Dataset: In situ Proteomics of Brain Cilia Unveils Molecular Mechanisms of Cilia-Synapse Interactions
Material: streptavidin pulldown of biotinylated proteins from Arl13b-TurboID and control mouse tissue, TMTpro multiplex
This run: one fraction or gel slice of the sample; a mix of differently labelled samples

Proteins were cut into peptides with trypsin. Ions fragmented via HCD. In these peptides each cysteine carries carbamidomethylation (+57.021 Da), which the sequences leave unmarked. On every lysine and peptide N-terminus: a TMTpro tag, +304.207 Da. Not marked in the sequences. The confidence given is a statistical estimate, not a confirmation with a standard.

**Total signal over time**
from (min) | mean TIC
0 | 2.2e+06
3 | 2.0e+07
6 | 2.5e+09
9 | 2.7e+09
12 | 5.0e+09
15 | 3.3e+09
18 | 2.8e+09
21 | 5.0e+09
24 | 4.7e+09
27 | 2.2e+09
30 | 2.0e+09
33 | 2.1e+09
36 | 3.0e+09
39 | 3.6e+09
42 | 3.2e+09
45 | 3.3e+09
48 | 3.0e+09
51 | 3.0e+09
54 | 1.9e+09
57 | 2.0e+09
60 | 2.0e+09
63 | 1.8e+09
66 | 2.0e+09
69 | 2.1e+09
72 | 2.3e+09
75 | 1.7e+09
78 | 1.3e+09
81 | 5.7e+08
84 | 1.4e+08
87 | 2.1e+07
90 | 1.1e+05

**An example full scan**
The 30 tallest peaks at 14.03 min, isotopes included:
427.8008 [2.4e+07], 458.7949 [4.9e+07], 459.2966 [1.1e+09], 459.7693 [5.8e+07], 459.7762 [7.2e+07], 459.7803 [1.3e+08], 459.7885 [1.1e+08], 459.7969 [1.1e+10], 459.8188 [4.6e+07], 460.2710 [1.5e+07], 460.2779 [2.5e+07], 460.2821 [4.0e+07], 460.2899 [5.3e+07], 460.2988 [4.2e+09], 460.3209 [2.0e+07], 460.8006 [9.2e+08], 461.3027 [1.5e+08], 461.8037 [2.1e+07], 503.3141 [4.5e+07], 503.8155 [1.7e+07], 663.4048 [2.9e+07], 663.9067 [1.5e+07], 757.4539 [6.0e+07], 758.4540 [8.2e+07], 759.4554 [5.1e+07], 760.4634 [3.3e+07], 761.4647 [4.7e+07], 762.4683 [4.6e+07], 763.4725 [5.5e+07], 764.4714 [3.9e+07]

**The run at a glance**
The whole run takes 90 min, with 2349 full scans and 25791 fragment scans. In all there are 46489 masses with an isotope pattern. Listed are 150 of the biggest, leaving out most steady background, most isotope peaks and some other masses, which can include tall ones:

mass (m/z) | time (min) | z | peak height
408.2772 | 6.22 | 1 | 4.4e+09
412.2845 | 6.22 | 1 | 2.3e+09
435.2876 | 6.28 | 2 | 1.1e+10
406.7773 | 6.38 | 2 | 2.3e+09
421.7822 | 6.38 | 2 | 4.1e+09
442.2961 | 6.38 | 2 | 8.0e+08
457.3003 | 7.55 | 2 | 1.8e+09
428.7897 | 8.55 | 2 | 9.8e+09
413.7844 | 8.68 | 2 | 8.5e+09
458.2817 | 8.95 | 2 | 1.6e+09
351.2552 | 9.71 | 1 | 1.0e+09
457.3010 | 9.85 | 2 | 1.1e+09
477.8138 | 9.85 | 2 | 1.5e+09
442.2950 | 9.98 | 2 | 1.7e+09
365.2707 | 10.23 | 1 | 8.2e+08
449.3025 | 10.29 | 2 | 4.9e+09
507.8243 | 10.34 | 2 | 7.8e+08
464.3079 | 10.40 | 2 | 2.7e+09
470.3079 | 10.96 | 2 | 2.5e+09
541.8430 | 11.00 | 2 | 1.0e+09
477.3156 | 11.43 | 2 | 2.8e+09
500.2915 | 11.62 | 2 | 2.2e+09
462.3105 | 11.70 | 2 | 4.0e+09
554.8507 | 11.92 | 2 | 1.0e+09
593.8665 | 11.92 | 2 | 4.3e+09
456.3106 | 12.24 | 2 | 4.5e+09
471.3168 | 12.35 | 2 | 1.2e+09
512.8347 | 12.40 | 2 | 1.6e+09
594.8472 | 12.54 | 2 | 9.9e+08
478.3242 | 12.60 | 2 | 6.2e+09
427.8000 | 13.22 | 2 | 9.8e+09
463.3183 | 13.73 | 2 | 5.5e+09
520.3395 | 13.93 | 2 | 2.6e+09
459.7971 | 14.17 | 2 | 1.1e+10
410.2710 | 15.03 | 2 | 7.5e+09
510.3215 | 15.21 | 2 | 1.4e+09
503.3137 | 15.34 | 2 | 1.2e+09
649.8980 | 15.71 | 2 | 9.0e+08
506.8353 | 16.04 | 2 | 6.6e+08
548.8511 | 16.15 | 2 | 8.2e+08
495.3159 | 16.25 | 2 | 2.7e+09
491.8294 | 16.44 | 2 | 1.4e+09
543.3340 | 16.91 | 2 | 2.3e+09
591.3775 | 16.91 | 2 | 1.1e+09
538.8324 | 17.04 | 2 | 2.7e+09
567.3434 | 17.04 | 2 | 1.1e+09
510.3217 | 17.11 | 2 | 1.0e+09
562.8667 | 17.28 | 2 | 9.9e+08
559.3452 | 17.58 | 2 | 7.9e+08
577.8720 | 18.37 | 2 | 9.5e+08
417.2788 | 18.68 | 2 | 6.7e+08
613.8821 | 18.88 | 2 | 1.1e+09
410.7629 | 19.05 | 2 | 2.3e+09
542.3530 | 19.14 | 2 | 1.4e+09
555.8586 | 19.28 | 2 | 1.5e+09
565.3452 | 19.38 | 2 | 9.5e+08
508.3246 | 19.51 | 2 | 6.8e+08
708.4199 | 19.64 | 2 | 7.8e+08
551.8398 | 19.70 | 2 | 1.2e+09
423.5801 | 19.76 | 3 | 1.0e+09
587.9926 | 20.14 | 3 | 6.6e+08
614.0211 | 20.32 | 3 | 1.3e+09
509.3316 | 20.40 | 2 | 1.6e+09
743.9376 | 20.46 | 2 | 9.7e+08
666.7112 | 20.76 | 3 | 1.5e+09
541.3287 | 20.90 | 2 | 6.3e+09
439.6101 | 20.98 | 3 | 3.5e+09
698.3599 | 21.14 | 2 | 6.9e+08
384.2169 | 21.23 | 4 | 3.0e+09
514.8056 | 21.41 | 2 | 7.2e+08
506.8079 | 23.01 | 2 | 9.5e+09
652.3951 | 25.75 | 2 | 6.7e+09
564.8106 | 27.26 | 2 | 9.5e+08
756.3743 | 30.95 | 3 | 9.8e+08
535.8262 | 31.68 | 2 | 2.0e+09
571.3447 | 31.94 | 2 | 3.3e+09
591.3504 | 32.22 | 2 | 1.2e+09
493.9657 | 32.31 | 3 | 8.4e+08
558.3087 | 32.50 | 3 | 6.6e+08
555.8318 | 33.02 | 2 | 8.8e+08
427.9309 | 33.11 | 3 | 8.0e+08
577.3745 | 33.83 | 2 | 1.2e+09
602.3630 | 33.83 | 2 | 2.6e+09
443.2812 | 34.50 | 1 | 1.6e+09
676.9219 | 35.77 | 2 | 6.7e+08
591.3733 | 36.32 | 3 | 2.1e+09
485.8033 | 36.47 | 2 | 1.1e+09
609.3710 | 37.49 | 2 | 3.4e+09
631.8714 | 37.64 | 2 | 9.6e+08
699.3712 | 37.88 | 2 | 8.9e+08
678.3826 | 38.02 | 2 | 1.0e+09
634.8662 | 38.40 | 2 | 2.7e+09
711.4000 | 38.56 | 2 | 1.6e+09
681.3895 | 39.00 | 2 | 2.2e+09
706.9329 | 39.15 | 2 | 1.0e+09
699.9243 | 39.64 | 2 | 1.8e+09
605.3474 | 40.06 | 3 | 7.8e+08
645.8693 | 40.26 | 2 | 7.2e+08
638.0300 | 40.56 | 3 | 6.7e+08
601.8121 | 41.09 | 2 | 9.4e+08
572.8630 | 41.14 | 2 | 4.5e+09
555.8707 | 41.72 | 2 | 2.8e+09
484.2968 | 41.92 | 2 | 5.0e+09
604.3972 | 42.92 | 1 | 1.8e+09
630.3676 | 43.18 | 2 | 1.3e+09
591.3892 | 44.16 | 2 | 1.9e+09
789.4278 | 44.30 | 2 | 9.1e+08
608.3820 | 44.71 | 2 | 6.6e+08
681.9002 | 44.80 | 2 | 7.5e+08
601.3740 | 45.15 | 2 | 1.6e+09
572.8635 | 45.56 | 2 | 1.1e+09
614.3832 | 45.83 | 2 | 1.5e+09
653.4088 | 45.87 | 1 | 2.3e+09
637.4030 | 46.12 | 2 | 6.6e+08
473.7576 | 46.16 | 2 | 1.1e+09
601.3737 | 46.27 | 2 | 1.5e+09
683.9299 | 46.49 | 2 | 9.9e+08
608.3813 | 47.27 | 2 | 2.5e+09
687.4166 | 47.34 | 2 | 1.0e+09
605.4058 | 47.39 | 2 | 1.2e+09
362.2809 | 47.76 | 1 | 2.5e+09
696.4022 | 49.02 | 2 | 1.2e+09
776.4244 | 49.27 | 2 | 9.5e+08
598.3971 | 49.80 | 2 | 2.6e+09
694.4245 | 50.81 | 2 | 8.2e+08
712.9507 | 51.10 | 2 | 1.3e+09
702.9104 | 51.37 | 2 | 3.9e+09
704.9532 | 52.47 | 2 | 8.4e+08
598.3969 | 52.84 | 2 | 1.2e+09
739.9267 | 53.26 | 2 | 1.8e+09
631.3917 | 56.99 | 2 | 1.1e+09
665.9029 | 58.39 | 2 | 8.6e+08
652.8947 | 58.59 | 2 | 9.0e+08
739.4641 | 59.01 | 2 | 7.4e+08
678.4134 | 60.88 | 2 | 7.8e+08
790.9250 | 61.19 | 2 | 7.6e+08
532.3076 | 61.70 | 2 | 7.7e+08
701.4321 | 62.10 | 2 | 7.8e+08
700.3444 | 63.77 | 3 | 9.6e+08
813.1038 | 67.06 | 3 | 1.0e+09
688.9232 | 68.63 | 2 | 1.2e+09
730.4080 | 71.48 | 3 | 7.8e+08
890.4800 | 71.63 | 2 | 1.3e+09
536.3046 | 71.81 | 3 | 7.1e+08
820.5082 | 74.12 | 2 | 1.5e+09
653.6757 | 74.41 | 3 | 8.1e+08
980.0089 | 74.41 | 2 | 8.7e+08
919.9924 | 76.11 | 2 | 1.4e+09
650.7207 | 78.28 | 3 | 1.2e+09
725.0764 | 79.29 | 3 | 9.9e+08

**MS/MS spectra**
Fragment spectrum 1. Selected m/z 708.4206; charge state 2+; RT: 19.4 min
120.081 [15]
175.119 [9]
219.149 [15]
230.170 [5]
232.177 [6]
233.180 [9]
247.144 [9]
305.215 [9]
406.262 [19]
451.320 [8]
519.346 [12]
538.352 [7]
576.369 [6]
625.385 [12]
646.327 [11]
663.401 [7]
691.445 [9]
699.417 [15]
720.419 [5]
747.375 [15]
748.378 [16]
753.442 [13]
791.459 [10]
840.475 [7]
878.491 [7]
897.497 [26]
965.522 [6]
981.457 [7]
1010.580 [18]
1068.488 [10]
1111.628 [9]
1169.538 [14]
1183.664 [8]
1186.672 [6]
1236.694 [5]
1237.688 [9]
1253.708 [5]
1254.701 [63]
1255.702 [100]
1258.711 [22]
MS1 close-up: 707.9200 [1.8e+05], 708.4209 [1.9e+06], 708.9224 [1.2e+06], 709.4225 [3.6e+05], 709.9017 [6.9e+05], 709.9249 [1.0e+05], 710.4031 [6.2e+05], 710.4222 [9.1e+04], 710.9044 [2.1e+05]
Peptide call: TIGSGASSK (high)
Fragment assignments:
305.215,intact tag
406.262,b1
451.320,y1
519.346,b2
538.352,y2
576.369,b3
625.385,y3
663.401,b4
699.417,precursor-H2O²⁺
720.419,b5
753.442,y5
791.459,b6
840.475,y6
878.491,b7
897.497,y7
965.522,b8
1010.580,y8

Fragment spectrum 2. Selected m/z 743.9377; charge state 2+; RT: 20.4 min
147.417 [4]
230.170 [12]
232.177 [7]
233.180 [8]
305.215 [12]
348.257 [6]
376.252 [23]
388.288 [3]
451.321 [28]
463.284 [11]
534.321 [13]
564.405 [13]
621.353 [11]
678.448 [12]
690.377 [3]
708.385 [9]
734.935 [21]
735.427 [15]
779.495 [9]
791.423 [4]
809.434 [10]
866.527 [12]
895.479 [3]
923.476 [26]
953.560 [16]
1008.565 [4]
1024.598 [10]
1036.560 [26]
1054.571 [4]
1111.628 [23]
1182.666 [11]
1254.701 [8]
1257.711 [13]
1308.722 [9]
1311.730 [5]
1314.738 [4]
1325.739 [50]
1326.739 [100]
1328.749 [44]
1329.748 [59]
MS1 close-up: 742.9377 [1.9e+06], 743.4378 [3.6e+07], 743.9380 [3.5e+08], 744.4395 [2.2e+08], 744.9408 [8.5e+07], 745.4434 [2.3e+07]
Peptide call: ASASSTNLK (high)
Fragment assignments:
305.215,intact tag
348.257,a1
376.252,b1
451.321,y1
463.284,b2
534.321,b3
564.405,y2
621.353,b4
678.448,y3
690.377,b5-H2O
708.385,b5
734.935,precursor-H2O²⁺
735.427,precursor-NH3²⁺
779.495,y4
791.423,b6-H2O
809.434,b6
866.527,y5
895.479,a7
923.476,b7
953.560,y6
1008.565,a8
1024.598,y7
1036.560,b8
1111.628,y8

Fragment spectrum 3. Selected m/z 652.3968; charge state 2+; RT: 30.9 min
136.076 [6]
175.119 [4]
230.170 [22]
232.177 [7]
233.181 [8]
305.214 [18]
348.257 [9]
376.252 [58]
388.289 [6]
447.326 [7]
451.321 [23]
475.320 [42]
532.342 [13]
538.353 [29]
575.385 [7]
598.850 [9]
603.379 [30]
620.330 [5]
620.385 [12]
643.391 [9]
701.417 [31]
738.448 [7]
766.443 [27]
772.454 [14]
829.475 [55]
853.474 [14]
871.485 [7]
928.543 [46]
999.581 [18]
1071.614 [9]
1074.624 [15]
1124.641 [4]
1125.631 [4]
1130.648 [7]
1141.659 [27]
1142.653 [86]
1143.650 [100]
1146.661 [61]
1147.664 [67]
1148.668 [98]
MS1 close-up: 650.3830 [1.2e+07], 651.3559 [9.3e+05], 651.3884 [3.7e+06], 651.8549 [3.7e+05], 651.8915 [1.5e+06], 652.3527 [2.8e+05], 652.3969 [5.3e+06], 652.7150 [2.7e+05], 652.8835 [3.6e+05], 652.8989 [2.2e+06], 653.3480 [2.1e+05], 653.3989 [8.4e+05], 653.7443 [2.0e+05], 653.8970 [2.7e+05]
Peptide call: AVGAYSK (high)
Fragment assignments:
136.076,imm. Y
305.214,intact tag
348.257,a1
376.252,b1
447.326,a2
451.321,y1
475.320,b2
532.342,b3
538.353,y2
575.385,a4
603.379,b4
643.391,precursor-H2O²⁺
701.417,y3
738.448,a5
766.443,b5
772.454,y4
829.475,y5
853.474,b6
928.543,y6

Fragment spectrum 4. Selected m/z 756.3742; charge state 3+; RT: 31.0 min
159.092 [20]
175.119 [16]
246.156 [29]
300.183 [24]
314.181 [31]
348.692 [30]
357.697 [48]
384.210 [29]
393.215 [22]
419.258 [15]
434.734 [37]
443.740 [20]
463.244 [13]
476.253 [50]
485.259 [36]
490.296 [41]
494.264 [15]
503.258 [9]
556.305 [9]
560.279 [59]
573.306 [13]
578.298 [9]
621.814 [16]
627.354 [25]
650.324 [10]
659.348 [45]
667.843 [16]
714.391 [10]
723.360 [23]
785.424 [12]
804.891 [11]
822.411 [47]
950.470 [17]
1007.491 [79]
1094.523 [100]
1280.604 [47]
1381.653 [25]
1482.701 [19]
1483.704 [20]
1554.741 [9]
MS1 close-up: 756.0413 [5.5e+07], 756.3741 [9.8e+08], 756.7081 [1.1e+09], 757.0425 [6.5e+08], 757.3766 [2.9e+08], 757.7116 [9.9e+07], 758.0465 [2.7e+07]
Peptide call: NAHSATTWSGQYVGGAEAR (high)
Fragment assignments:
159.092,imm. W
175.119,y1
246.156,y2
314.181,b3²⁺
348.692,b4-H2O²⁺
357.697,b4²⁺
384.210,b5-H2O²⁺
393.215,b5²⁺
419.258,b1
434.734,b6-H2O²⁺
443.740,b6²⁺
485.259,b7-H2O²⁺
490.296,b2
494.264,b7²⁺
503.258,y5
560.279,y6
578.298,b8-H2O²⁺
621.814,b9-H2O²⁺
627.354,b3
650.324,b10-H2O²⁺
659.348,y7
714.391,b4
723.360,b11²⁺
785.424,b5
804.891,b12²⁺
822.411,y8
950.470,y9
1007.491,y10
1094.523,y11
1280.604,y12
1381.653,y13
1482.701,y14
1483.704,y14 13C

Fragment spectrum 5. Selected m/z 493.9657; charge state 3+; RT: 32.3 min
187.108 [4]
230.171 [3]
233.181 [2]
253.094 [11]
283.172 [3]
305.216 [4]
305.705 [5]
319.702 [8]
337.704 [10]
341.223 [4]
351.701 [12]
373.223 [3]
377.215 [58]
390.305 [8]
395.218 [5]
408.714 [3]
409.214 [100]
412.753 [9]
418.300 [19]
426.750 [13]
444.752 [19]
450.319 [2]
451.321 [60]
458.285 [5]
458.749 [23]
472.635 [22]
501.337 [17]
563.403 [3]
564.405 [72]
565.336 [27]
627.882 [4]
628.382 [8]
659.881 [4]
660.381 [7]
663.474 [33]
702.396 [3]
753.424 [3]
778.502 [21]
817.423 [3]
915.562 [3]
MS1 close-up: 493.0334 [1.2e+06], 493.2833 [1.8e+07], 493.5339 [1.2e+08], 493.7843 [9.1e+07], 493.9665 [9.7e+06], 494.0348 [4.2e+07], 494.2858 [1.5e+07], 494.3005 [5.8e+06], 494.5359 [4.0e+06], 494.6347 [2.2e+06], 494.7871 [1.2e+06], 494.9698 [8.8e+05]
Peptide call: IM(+15.99)HDVIK (high)
Fragment assignments:
253.094,internal HD
305.216,intact tag
351.701,b3²⁺
390.305,a1
409.214,b4²⁺
418.300,b1
451.321,y1
458.285,y5²⁺
458.749,b5²⁺
472.635,precursor-CH4SO³⁺
501.337,b2-CH4SO
564.405,y2
565.336,b2
663.474,y3
702.396,b3
753.424,b4-CH4SO
778.502,y4
817.423,b4
915.562,y5

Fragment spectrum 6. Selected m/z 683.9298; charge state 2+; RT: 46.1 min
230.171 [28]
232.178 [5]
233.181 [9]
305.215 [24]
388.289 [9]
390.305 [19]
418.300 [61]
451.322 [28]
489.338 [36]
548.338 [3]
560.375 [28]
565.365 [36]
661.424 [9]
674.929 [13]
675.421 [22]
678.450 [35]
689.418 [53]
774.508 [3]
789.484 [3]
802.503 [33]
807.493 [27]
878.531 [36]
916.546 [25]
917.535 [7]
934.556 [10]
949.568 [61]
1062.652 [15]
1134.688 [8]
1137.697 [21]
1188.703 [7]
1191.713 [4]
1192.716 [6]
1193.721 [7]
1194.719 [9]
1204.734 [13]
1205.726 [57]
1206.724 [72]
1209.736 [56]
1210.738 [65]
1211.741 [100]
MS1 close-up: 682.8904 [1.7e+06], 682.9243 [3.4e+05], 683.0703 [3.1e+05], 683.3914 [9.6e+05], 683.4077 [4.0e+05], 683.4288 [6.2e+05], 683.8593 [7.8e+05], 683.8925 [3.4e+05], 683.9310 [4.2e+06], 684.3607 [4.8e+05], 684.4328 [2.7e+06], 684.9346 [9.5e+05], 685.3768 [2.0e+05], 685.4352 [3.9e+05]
Peptide call: LAAELNK (high)
Fragment assignments:
305.215,intact tag
390.305,a1
418.300,b1
451.322,y1
489.338,b2
548.338,y2-NH3
560.375,b3
565.365,y2
661.424,y3-NH3
674.929,precursor-H2O²⁺
675.421,precursor-NH3²⁺
678.450,y3
689.418,b4
774.508,a5
789.484,y4-H2O
802.503,b5
807.493,y4
878.531,y5
916.546,b6
949.568,y6

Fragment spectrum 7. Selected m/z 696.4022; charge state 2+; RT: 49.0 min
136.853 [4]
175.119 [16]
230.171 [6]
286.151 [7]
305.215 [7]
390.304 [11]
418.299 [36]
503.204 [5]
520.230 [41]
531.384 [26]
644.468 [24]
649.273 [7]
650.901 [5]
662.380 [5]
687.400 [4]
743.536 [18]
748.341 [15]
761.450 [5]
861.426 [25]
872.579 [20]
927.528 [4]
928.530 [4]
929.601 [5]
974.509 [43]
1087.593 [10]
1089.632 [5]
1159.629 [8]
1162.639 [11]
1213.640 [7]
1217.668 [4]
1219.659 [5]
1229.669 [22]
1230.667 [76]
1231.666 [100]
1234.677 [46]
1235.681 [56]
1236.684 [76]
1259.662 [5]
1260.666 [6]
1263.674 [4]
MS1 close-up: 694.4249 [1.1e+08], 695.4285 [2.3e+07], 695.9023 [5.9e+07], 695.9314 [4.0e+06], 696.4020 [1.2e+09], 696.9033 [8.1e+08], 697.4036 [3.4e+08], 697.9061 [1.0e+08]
Peptide call: LIIVEGCQR (high)
Fragment assignments:
175.119,y1
286.151,y2-NH3
305.215,intact tag
390.304,a1
418.299,b1
503.204,y4-NH3
520.230,y4
531.384,b2
644.468,b3
649.273,y5
687.400,precursor-H2O²⁺
743.536,b4
748.341,y6
861.426,y7
872.579,b5
929.601,b6
974.509,y8
1089.632,b7

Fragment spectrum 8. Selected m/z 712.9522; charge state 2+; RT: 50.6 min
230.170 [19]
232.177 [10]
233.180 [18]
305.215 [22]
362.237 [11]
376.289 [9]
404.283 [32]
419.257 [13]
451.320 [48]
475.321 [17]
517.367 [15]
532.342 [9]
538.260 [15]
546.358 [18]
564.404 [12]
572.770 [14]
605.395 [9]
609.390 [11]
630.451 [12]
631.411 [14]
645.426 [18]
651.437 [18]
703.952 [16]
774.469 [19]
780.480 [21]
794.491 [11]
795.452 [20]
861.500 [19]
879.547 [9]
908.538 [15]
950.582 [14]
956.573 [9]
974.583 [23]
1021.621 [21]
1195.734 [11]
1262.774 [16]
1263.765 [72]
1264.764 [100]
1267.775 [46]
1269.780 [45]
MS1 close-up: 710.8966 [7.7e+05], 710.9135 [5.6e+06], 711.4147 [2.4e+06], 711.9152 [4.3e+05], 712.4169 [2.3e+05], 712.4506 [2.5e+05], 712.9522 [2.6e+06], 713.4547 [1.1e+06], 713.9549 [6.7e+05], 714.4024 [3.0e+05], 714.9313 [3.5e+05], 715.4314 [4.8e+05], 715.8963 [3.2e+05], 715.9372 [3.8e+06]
Peptide call: VLLGETGK (high)
Fragment assignments:
305.215,intact tag
376.289,a1
404.283,b1
451.320,y1
517.367,b2
609.390,y3
630.451,b3
703.952,precursor-H2O²⁺
795.452,y5
908.538,y6
956.573,b7-H2O
974.583,b7
1021.621,y7

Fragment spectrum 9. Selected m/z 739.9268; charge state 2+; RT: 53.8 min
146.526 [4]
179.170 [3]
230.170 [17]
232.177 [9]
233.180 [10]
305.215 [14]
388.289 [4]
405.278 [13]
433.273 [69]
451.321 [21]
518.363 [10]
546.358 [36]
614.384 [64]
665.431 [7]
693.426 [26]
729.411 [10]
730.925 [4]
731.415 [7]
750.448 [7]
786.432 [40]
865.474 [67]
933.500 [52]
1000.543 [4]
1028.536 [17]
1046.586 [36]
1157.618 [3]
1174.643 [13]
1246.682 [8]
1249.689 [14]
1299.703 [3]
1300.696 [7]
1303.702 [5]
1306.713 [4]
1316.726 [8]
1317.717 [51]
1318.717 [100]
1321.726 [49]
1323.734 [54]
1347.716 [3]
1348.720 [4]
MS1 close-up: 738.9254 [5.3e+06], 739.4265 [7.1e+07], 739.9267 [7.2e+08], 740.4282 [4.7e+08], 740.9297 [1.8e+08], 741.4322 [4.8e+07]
Peptide call: QIFGDYK (high)
Fragment assignments:
305.215,intact tag
405.278,a1
433.273,b1
451.321,y1
518.363,a2
546.358,b2
614.384,y2
665.431,a3
693.426,b3
729.411,y3
730.925,precursor-H2O²⁺
731.415,precursor-NH3²⁺
750.448,b4
786.432,y4
865.474,b5
933.500,y5
1000.543,a6
1028.536,b6
1046.586,y6

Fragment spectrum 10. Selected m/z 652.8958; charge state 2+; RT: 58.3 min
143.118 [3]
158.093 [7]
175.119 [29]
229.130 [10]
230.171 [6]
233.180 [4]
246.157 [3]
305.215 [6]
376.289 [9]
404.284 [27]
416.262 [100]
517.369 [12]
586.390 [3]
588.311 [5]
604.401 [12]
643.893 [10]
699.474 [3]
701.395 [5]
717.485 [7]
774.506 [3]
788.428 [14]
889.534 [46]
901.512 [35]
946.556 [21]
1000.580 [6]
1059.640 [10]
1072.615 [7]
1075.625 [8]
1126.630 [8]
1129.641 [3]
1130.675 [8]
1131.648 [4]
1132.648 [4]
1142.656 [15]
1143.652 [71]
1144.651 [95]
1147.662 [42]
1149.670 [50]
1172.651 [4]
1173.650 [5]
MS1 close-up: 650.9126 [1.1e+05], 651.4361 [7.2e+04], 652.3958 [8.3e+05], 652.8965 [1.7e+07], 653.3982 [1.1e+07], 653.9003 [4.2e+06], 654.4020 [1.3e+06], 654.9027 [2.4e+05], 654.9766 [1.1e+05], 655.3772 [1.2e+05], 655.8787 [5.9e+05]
Peptide call: VLSIGDGIAR (high)
Fragment assignments:
158.093,y1-NH3
175.119,y1
229.130,y2-NH3
246.157,y2
305.215,intact tag
376.289,a1
404.284,b1
416.262,y4
517.369,b2
586.390,b3-H2O
588.311,y6
604.401,b3
643.893,precursor-H2O²⁺
699.474,b4-H2O
701.395,y7
717.485,b4
774.506,b5
788.428,y8
889.534,b6
901.512,y9
946.556,b7
1059.640,b8
1130.675,b9

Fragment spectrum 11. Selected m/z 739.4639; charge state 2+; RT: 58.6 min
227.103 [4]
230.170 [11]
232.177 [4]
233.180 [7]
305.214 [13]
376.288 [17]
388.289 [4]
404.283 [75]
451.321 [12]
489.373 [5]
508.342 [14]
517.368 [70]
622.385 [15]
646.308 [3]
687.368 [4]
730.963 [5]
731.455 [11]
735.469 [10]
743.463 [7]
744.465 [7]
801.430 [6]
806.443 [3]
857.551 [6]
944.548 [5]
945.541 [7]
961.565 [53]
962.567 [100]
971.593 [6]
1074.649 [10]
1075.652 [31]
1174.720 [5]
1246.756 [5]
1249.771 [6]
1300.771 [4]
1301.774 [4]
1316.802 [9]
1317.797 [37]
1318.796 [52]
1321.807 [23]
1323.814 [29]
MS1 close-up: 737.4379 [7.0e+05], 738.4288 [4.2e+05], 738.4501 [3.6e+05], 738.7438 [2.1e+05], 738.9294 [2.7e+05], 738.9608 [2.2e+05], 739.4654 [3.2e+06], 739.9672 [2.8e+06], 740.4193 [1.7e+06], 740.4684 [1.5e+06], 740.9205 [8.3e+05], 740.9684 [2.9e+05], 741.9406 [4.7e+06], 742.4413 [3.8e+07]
Peptide call: VIPELNGK (high)
Fragment assignments:
227.103,internal PE
305.214,intact tag
376.288,a1
404.283,b1
451.321,y1
489.373,a2
508.342,y2
517.368,b2
622.385,y3
735.469,y4
743.463,b4
961.565,y6
1074.649,y7

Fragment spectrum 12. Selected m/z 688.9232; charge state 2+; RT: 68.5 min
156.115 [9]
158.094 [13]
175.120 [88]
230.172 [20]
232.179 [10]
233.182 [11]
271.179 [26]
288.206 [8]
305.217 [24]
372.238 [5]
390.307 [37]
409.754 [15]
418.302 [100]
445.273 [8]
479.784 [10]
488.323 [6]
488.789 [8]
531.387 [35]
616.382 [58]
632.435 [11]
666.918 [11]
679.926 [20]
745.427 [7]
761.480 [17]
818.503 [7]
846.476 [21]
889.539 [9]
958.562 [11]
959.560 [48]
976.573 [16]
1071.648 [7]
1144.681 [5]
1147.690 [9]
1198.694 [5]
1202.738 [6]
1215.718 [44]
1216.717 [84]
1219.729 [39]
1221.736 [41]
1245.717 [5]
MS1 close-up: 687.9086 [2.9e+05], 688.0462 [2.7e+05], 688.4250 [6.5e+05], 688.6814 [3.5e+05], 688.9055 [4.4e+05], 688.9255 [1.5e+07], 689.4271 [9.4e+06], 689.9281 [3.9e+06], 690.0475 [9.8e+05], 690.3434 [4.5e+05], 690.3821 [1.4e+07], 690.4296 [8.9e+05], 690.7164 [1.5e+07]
Peptide call: IITEGASILR (high)
Fragment assignments:
158.094,y1-NH3
175.120,y1
271.179,y2-NH3
288.206,y2
305.217,intact tag
390.307,a1
418.302,b1
488.323,y4
531.387,b2
616.382,y6
632.435,b3
679.926,precursor-H2O²⁺
745.427,y7
761.480,b4
818.503,b5
846.476,y8
889.539,b6
958.562,b7-H2O
959.560,y9
976.573,b7
1071.648,b8-H2O
1202.738,b9

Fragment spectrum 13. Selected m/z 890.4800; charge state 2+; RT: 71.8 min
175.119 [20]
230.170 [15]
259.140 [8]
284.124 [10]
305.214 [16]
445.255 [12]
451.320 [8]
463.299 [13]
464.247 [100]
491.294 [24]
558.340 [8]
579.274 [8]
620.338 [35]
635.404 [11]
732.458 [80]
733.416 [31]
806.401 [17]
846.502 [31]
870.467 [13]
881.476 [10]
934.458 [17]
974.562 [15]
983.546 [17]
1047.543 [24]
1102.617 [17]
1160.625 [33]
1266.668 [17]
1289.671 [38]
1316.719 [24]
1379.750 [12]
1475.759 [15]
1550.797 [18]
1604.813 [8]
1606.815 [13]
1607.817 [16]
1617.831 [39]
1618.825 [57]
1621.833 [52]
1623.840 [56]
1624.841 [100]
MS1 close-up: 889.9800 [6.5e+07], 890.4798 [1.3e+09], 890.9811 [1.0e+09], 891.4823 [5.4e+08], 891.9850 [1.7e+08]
Peptide call: WELLQQVDTSTR (high)
Fragment assignments:
175.119,y1
259.140,y2-NH3
305.214,intact tag
463.299,a1
464.247,y4
491.294,b1
579.274,y5
620.338,b2
733.416,b3
806.401,y7
846.502,b4
881.476,precursor-H2O²⁺
934.458,y8
974.562,b5
1047.543,y9
1102.617,b6
1160.625,y10
1289.671,y11
1316.719,b8

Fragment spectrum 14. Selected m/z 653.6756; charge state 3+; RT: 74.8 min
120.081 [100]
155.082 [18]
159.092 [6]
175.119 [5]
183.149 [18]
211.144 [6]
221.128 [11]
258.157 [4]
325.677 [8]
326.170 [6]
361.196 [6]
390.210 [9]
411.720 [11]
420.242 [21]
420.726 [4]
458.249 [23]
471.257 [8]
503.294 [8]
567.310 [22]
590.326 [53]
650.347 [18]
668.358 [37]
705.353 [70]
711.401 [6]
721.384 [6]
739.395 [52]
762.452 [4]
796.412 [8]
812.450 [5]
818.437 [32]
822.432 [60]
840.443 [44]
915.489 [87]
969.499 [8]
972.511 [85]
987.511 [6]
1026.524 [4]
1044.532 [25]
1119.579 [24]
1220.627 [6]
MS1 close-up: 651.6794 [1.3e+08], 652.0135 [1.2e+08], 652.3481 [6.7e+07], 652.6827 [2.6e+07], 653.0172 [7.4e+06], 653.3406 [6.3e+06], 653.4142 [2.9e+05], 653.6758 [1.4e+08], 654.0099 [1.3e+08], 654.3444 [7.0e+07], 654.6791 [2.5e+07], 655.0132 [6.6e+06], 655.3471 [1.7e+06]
Peptide call: DFTATFGPLDSLNTR (high)
Fragment assignments:
120.081,imm. F
155.082,internal GP
175.119,y1
183.149,internal PL-CO
211.144,internal PL
258.157,y2-H2O
326.170,internal PLD
390.210,y3
420.242,b1
458.249,y8²⁺
503.294,y4
567.310,b2
590.326,y5
650.347,b3-H2O
668.358,b3
705.353,y6
711.401,a4
721.384,b4-H2O
739.395,b4
812.450,a5
818.437,y7
822.432,b5-H2O
840.443,b5
915.489,y8
969.499,b6-H2O
972.511,y9
987.511,b6
1026.524,b7-H2O
1044.532,b7
1119.579,y10
1220.627,y11

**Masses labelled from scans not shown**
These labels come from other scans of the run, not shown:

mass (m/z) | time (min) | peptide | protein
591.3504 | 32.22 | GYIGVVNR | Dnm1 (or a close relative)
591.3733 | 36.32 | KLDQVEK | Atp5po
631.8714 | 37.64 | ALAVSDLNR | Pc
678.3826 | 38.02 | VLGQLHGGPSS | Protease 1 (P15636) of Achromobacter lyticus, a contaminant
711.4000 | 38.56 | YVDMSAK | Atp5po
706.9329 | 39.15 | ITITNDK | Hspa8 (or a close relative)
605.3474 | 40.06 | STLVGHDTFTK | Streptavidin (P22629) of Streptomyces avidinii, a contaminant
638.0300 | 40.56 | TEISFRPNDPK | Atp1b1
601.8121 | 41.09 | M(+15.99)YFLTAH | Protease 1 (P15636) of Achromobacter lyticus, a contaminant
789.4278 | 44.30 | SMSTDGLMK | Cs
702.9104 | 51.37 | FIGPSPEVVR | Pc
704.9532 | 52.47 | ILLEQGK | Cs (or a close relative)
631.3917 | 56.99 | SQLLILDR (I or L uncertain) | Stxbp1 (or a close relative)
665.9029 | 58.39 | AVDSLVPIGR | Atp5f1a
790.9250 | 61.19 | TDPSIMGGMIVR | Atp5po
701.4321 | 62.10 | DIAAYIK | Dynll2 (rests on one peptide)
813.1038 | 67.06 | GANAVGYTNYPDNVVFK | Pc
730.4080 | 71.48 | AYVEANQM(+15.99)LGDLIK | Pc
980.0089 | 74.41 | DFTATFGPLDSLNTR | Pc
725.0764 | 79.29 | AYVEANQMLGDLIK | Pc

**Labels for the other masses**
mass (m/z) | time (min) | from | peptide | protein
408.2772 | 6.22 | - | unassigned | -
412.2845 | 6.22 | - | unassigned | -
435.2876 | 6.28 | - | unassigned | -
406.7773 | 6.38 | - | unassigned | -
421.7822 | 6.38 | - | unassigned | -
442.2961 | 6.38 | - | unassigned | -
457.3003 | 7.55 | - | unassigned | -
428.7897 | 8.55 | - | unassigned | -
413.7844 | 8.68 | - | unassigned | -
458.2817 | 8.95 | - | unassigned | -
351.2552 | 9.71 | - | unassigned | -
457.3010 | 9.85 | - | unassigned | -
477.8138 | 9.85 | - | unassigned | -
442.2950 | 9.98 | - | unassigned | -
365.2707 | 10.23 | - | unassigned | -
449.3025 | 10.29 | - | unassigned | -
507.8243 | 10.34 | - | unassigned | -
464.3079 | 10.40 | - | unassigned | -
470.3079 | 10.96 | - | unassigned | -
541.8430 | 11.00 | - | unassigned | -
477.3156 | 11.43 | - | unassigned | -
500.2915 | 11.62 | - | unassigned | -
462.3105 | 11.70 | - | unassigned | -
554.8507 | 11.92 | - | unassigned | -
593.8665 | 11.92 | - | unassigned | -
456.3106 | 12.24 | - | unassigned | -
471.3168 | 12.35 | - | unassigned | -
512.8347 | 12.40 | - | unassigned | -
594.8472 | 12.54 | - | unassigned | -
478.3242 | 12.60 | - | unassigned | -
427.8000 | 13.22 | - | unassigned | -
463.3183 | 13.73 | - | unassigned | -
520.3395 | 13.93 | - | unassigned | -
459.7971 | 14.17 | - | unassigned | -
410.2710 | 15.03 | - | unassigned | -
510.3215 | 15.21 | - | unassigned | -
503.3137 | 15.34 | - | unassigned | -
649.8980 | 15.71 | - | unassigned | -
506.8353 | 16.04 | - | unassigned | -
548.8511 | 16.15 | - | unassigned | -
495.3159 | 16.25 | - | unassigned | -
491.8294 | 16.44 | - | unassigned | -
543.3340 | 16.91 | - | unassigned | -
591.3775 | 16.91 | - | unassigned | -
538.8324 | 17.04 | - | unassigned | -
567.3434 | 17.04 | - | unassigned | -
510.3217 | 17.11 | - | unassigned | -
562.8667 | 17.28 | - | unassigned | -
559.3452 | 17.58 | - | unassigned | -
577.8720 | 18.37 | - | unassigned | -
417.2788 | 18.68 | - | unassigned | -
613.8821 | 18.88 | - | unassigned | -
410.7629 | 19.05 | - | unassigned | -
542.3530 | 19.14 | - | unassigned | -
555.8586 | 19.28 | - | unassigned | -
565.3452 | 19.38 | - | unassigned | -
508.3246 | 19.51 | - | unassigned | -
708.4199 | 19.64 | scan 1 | TIGSGASSK | Trip12
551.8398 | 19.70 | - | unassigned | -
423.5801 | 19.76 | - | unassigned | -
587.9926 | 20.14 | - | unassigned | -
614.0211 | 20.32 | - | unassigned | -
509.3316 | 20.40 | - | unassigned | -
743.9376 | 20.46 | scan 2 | ASASSTNLK | Cs
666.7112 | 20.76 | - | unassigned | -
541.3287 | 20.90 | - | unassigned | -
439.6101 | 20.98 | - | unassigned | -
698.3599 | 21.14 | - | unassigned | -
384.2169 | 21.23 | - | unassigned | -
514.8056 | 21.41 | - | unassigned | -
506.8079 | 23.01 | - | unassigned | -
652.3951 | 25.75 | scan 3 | AVGAYSK | Protease 1 (P15636) of Achromobacter lyticus, a contaminant
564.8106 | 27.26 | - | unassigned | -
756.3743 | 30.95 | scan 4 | NAHSATTWSGQYVGGAEAR | Streptavidin (P22629) of Streptomyces avidinii, a contaminant
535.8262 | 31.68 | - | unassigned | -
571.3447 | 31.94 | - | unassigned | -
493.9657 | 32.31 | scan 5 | IM(+15.99)HDVIK | Stxbp1
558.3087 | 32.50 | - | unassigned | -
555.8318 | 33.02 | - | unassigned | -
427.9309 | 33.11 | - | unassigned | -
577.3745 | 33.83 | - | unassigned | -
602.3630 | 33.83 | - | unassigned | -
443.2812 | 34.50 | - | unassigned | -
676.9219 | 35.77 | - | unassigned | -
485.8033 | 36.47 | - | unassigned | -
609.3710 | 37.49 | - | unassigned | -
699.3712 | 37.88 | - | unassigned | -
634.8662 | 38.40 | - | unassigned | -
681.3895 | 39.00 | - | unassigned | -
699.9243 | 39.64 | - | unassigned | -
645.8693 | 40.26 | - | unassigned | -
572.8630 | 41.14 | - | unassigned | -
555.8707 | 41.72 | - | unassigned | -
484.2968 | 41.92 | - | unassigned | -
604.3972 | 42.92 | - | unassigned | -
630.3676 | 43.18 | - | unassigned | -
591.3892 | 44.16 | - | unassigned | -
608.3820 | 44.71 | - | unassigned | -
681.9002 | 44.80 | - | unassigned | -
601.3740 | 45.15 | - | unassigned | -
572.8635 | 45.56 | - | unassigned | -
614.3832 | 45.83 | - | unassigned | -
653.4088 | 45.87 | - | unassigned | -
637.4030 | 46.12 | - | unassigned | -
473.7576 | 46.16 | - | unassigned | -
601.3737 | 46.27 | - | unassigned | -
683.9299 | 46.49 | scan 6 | LAAELNK | Pcca (or a close relative)
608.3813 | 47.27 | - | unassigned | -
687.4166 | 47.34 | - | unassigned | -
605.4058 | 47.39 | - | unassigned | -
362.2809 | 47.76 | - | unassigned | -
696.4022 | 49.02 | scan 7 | LIIVEGCQR | Atp1a3 (or a close relative)
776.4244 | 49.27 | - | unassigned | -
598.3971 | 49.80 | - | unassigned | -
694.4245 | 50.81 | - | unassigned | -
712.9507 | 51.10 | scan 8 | VLLGETGK | Rps11
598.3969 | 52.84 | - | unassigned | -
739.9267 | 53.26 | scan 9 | QIFGDYK | Plp1
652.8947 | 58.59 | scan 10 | VLSIGDGIAR | Atp5f1a
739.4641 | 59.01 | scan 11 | VIPELNGK | Gapdh
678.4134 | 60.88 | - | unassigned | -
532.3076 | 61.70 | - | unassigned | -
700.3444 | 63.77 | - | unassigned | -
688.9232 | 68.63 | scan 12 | IITEGASILR | Ppp3ca
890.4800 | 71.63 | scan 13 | WELLQQVDTSTR | KRT1 of Homo sapiens (or a close relative), a contaminant
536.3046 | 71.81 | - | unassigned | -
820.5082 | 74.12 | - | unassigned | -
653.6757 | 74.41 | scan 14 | DFTATFGPLDSLNTR | Pc
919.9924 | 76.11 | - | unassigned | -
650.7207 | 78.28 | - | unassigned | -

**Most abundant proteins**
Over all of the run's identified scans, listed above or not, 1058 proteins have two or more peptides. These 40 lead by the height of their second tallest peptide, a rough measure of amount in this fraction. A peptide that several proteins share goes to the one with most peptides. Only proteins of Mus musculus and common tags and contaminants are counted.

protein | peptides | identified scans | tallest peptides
ATP synthase peripheral stalk subunit OSCP, mitochondrial (Atp5po, Q9DB20) | 7 | 28 | 2.1e+09 1.6e+09 7.6e+08
Pyruvate carboxylase, mitochondrial (Pc, Q05920) | 76 | 150 | 3.9e+09 1.0e+09 9.9e+08
Protease 1 (P15636, Achromobacter lyticus), a common contaminant | 33 | 88 | 6.7e+09 1.0e+09 9.4e+08
Citrate synthase, mitochondrial (Cs, Q9CZU6) | 23 | 49 | 9.7e+08 9.1e+08 8.4e+08
ATP synthase F(1) complex subunit alpha, mitochondrial (Atp5f1a, Q03265) | 19 | 27 | 9.0e+08 8.6e+08 8.9e+07
Syntaxin-binding protein 1 (Stxbp1, O08599) | 40 | 67 | 1.1e+09 8.4e+08 1.5e+08
Streptavidin (P22629, Streptomyces avidinii), a common contaminant | 25 | 84 | 9.8e+08 7.8e+08 5.0e+08
Tubulin alpha-1A chain (Tuba1a, P68369) (or a close relative) | 35 | 62 | 2.0e+09 5.5e+08 4.9e+08
Glyceraldehyde-3-phosphate dehydrogenase (Gapdh, P16858) | 25 | 38 | 7.4e+08 5.3e+08 2.9e+08
ADP/ATP translocase 1 (Slc25a4, P48962) | 16 | 26 | 6.5e+08 5.3e+08 6.0e+07
Keratin, type I cytoskeletal 9 (KRT9, P35527, Homo sapiens), a common contaminant | 15 | 19 | 5.6e+08 4.9e+08 1.1e+08
Propionyl-CoA carboxylase alpha chain, mitochondrial (Pcca, Q91ZA3) | 38 | 62 | 9.9e+08 4.0e+08 3.1e+08
Calcium/calmodulin-dependent protein kinase type II subunit alpha (Camk2a, P11798) | 4 | 6 | 4.1e+08 4.0e+08 2.7e+08
Sodium/potassium-transporting ATPase subunit alpha-3 (Atp1a3, Q6PIC6) | 20 | 28 | 1.2e+09 3.6e+08 1.4e+08
Electrogenic aspartate/glutamate antiporter SLC25A12, mitochondrial (Slc25a12, Q8BH59) | 10 | 15 | 5.4e+08 3.6e+08 2.4e+07
Pyruvate kinase PKM (Pkm, P52480) | 21 | 29 | 5.6e+08 3.4e+08 9.9e+07
Myelin basic protein (Mbp, P04370) | 4 | 7 | 9.7e+08 3.2e+08 2.5e+07
14-3-3 protein epsilon (Ywhae, P62259) | 3 | 5 | 4.4e+08 2.4e+08 2.5e+07
Heat shock cognate 71 kDa protein (Hspa8, P63017) | 16 | 30 | 1.0e+09 2.3e+08 1.8e+08
Vesicle-fusing ATPase (Nsf, P46460) | 15 | 23 | 4.4e+08 2.3e+08 1.8e+08
Trypsin (P00761, Sus scrofa), a common contaminant | 10 | 26 | 3.3e+08 2.1e+08 7.9e+07
Glutathione S-transferase Mu 1 (Gstm1, P10649) | 7 | 12 | 3.4e+08 2.1e+08 4.0e+07
Dynein light chain 1, cytoplasmic (Dynll1, P63168) | 2 | 5 | 2.9e+08 2.1e+08
Actin, cytoplasmic 2 (Actg1, P63260) | 16 | 30 | 4.6e+08 2.0e+08 1.4e+08
Serine/threonine-protein phosphatase 2A 56 kDa regulatory subunit epsilon isoform (Ppp2r5e, Q61151) | 8 | 10 | 3.3e+08 2.0e+08 9.0e+07
Cytoplasmic dynein 1 heavy chain 1 (Dync1h1, Q9JHU4) | 61 | 87 | 2.1e+08 1.9e+08 1.7e+08
V-type proton ATPase catalytic subunit A (Atp6v1a, P50516) | 14 | 20 | 5.4e+08 1.9e+08 9.2e+07
Dynamin-1 (Dnm1, P39053) | 13 | 18 | 1.2e+09 1.9e+08 3.4e+07
Microtubule-associated protein 1B (Map1b, P14873) | 18 | 32 | 4.1e+08 1.8e+08 1.2e+08
Protein phosphatase 3 catalytic subunit alpha (Ppp3ca, P63328) | 10 | 16 | 1.2e+09 1.8e+08 1.0e+08
Neural cell adhesion molecule 1 (Ncam1, P13595) | 24 | 37 | 2.2e+08 1.7e+08 1.5e+08
CaM kinase-like vesicle-associated protein (Camkv, Q3UHL1) | 3 | 6 | 4.1e+08 1.7e+08 8.0e+07
ATP synthase F(1) complex catalytic subunit beta, mitochondrial (Atp5f1b, P56480) | 22 | 33 | 1.6e+08 1.6e+08 6.2e+07
Leucine-rich PPR motif-containing protein, mitochondrial (Lrpprc, Q6PB66) | 20 | 26 | 2.7e+08 1.6e+08 6.3e+07
AP-2 complex subunit beta (Ap2b1, Q9DBG3) | 18 | 25 | 1.5e+08 1.4e+08 2.5e+07
Elongation factor 2 (Eef2, P58252) | 17 | 21 | 3.3e+08 1.4e+08 7.6e+07
Hexokinase-1 (Hk1, P17710) | 16 | 21 | 2.4e+08 1.4e+08 1.1e+08
Myelin proteolipid protein (Plp1, P60202) | 9 | 19 | 1.8e+09 1.4e+08 5.6e+07
Ubiquitin-ribosomal protein eS31 fusion protein (Rps27a, P62983) (or a close relative) | 2 | 2 | 1.5e+08 1.4e+08
Eukaryotic translation initiation factor 3 subunit A (Eif3a, P23116) | 12 | 16 | 2.9e+08 1.3e+08 3.7e+07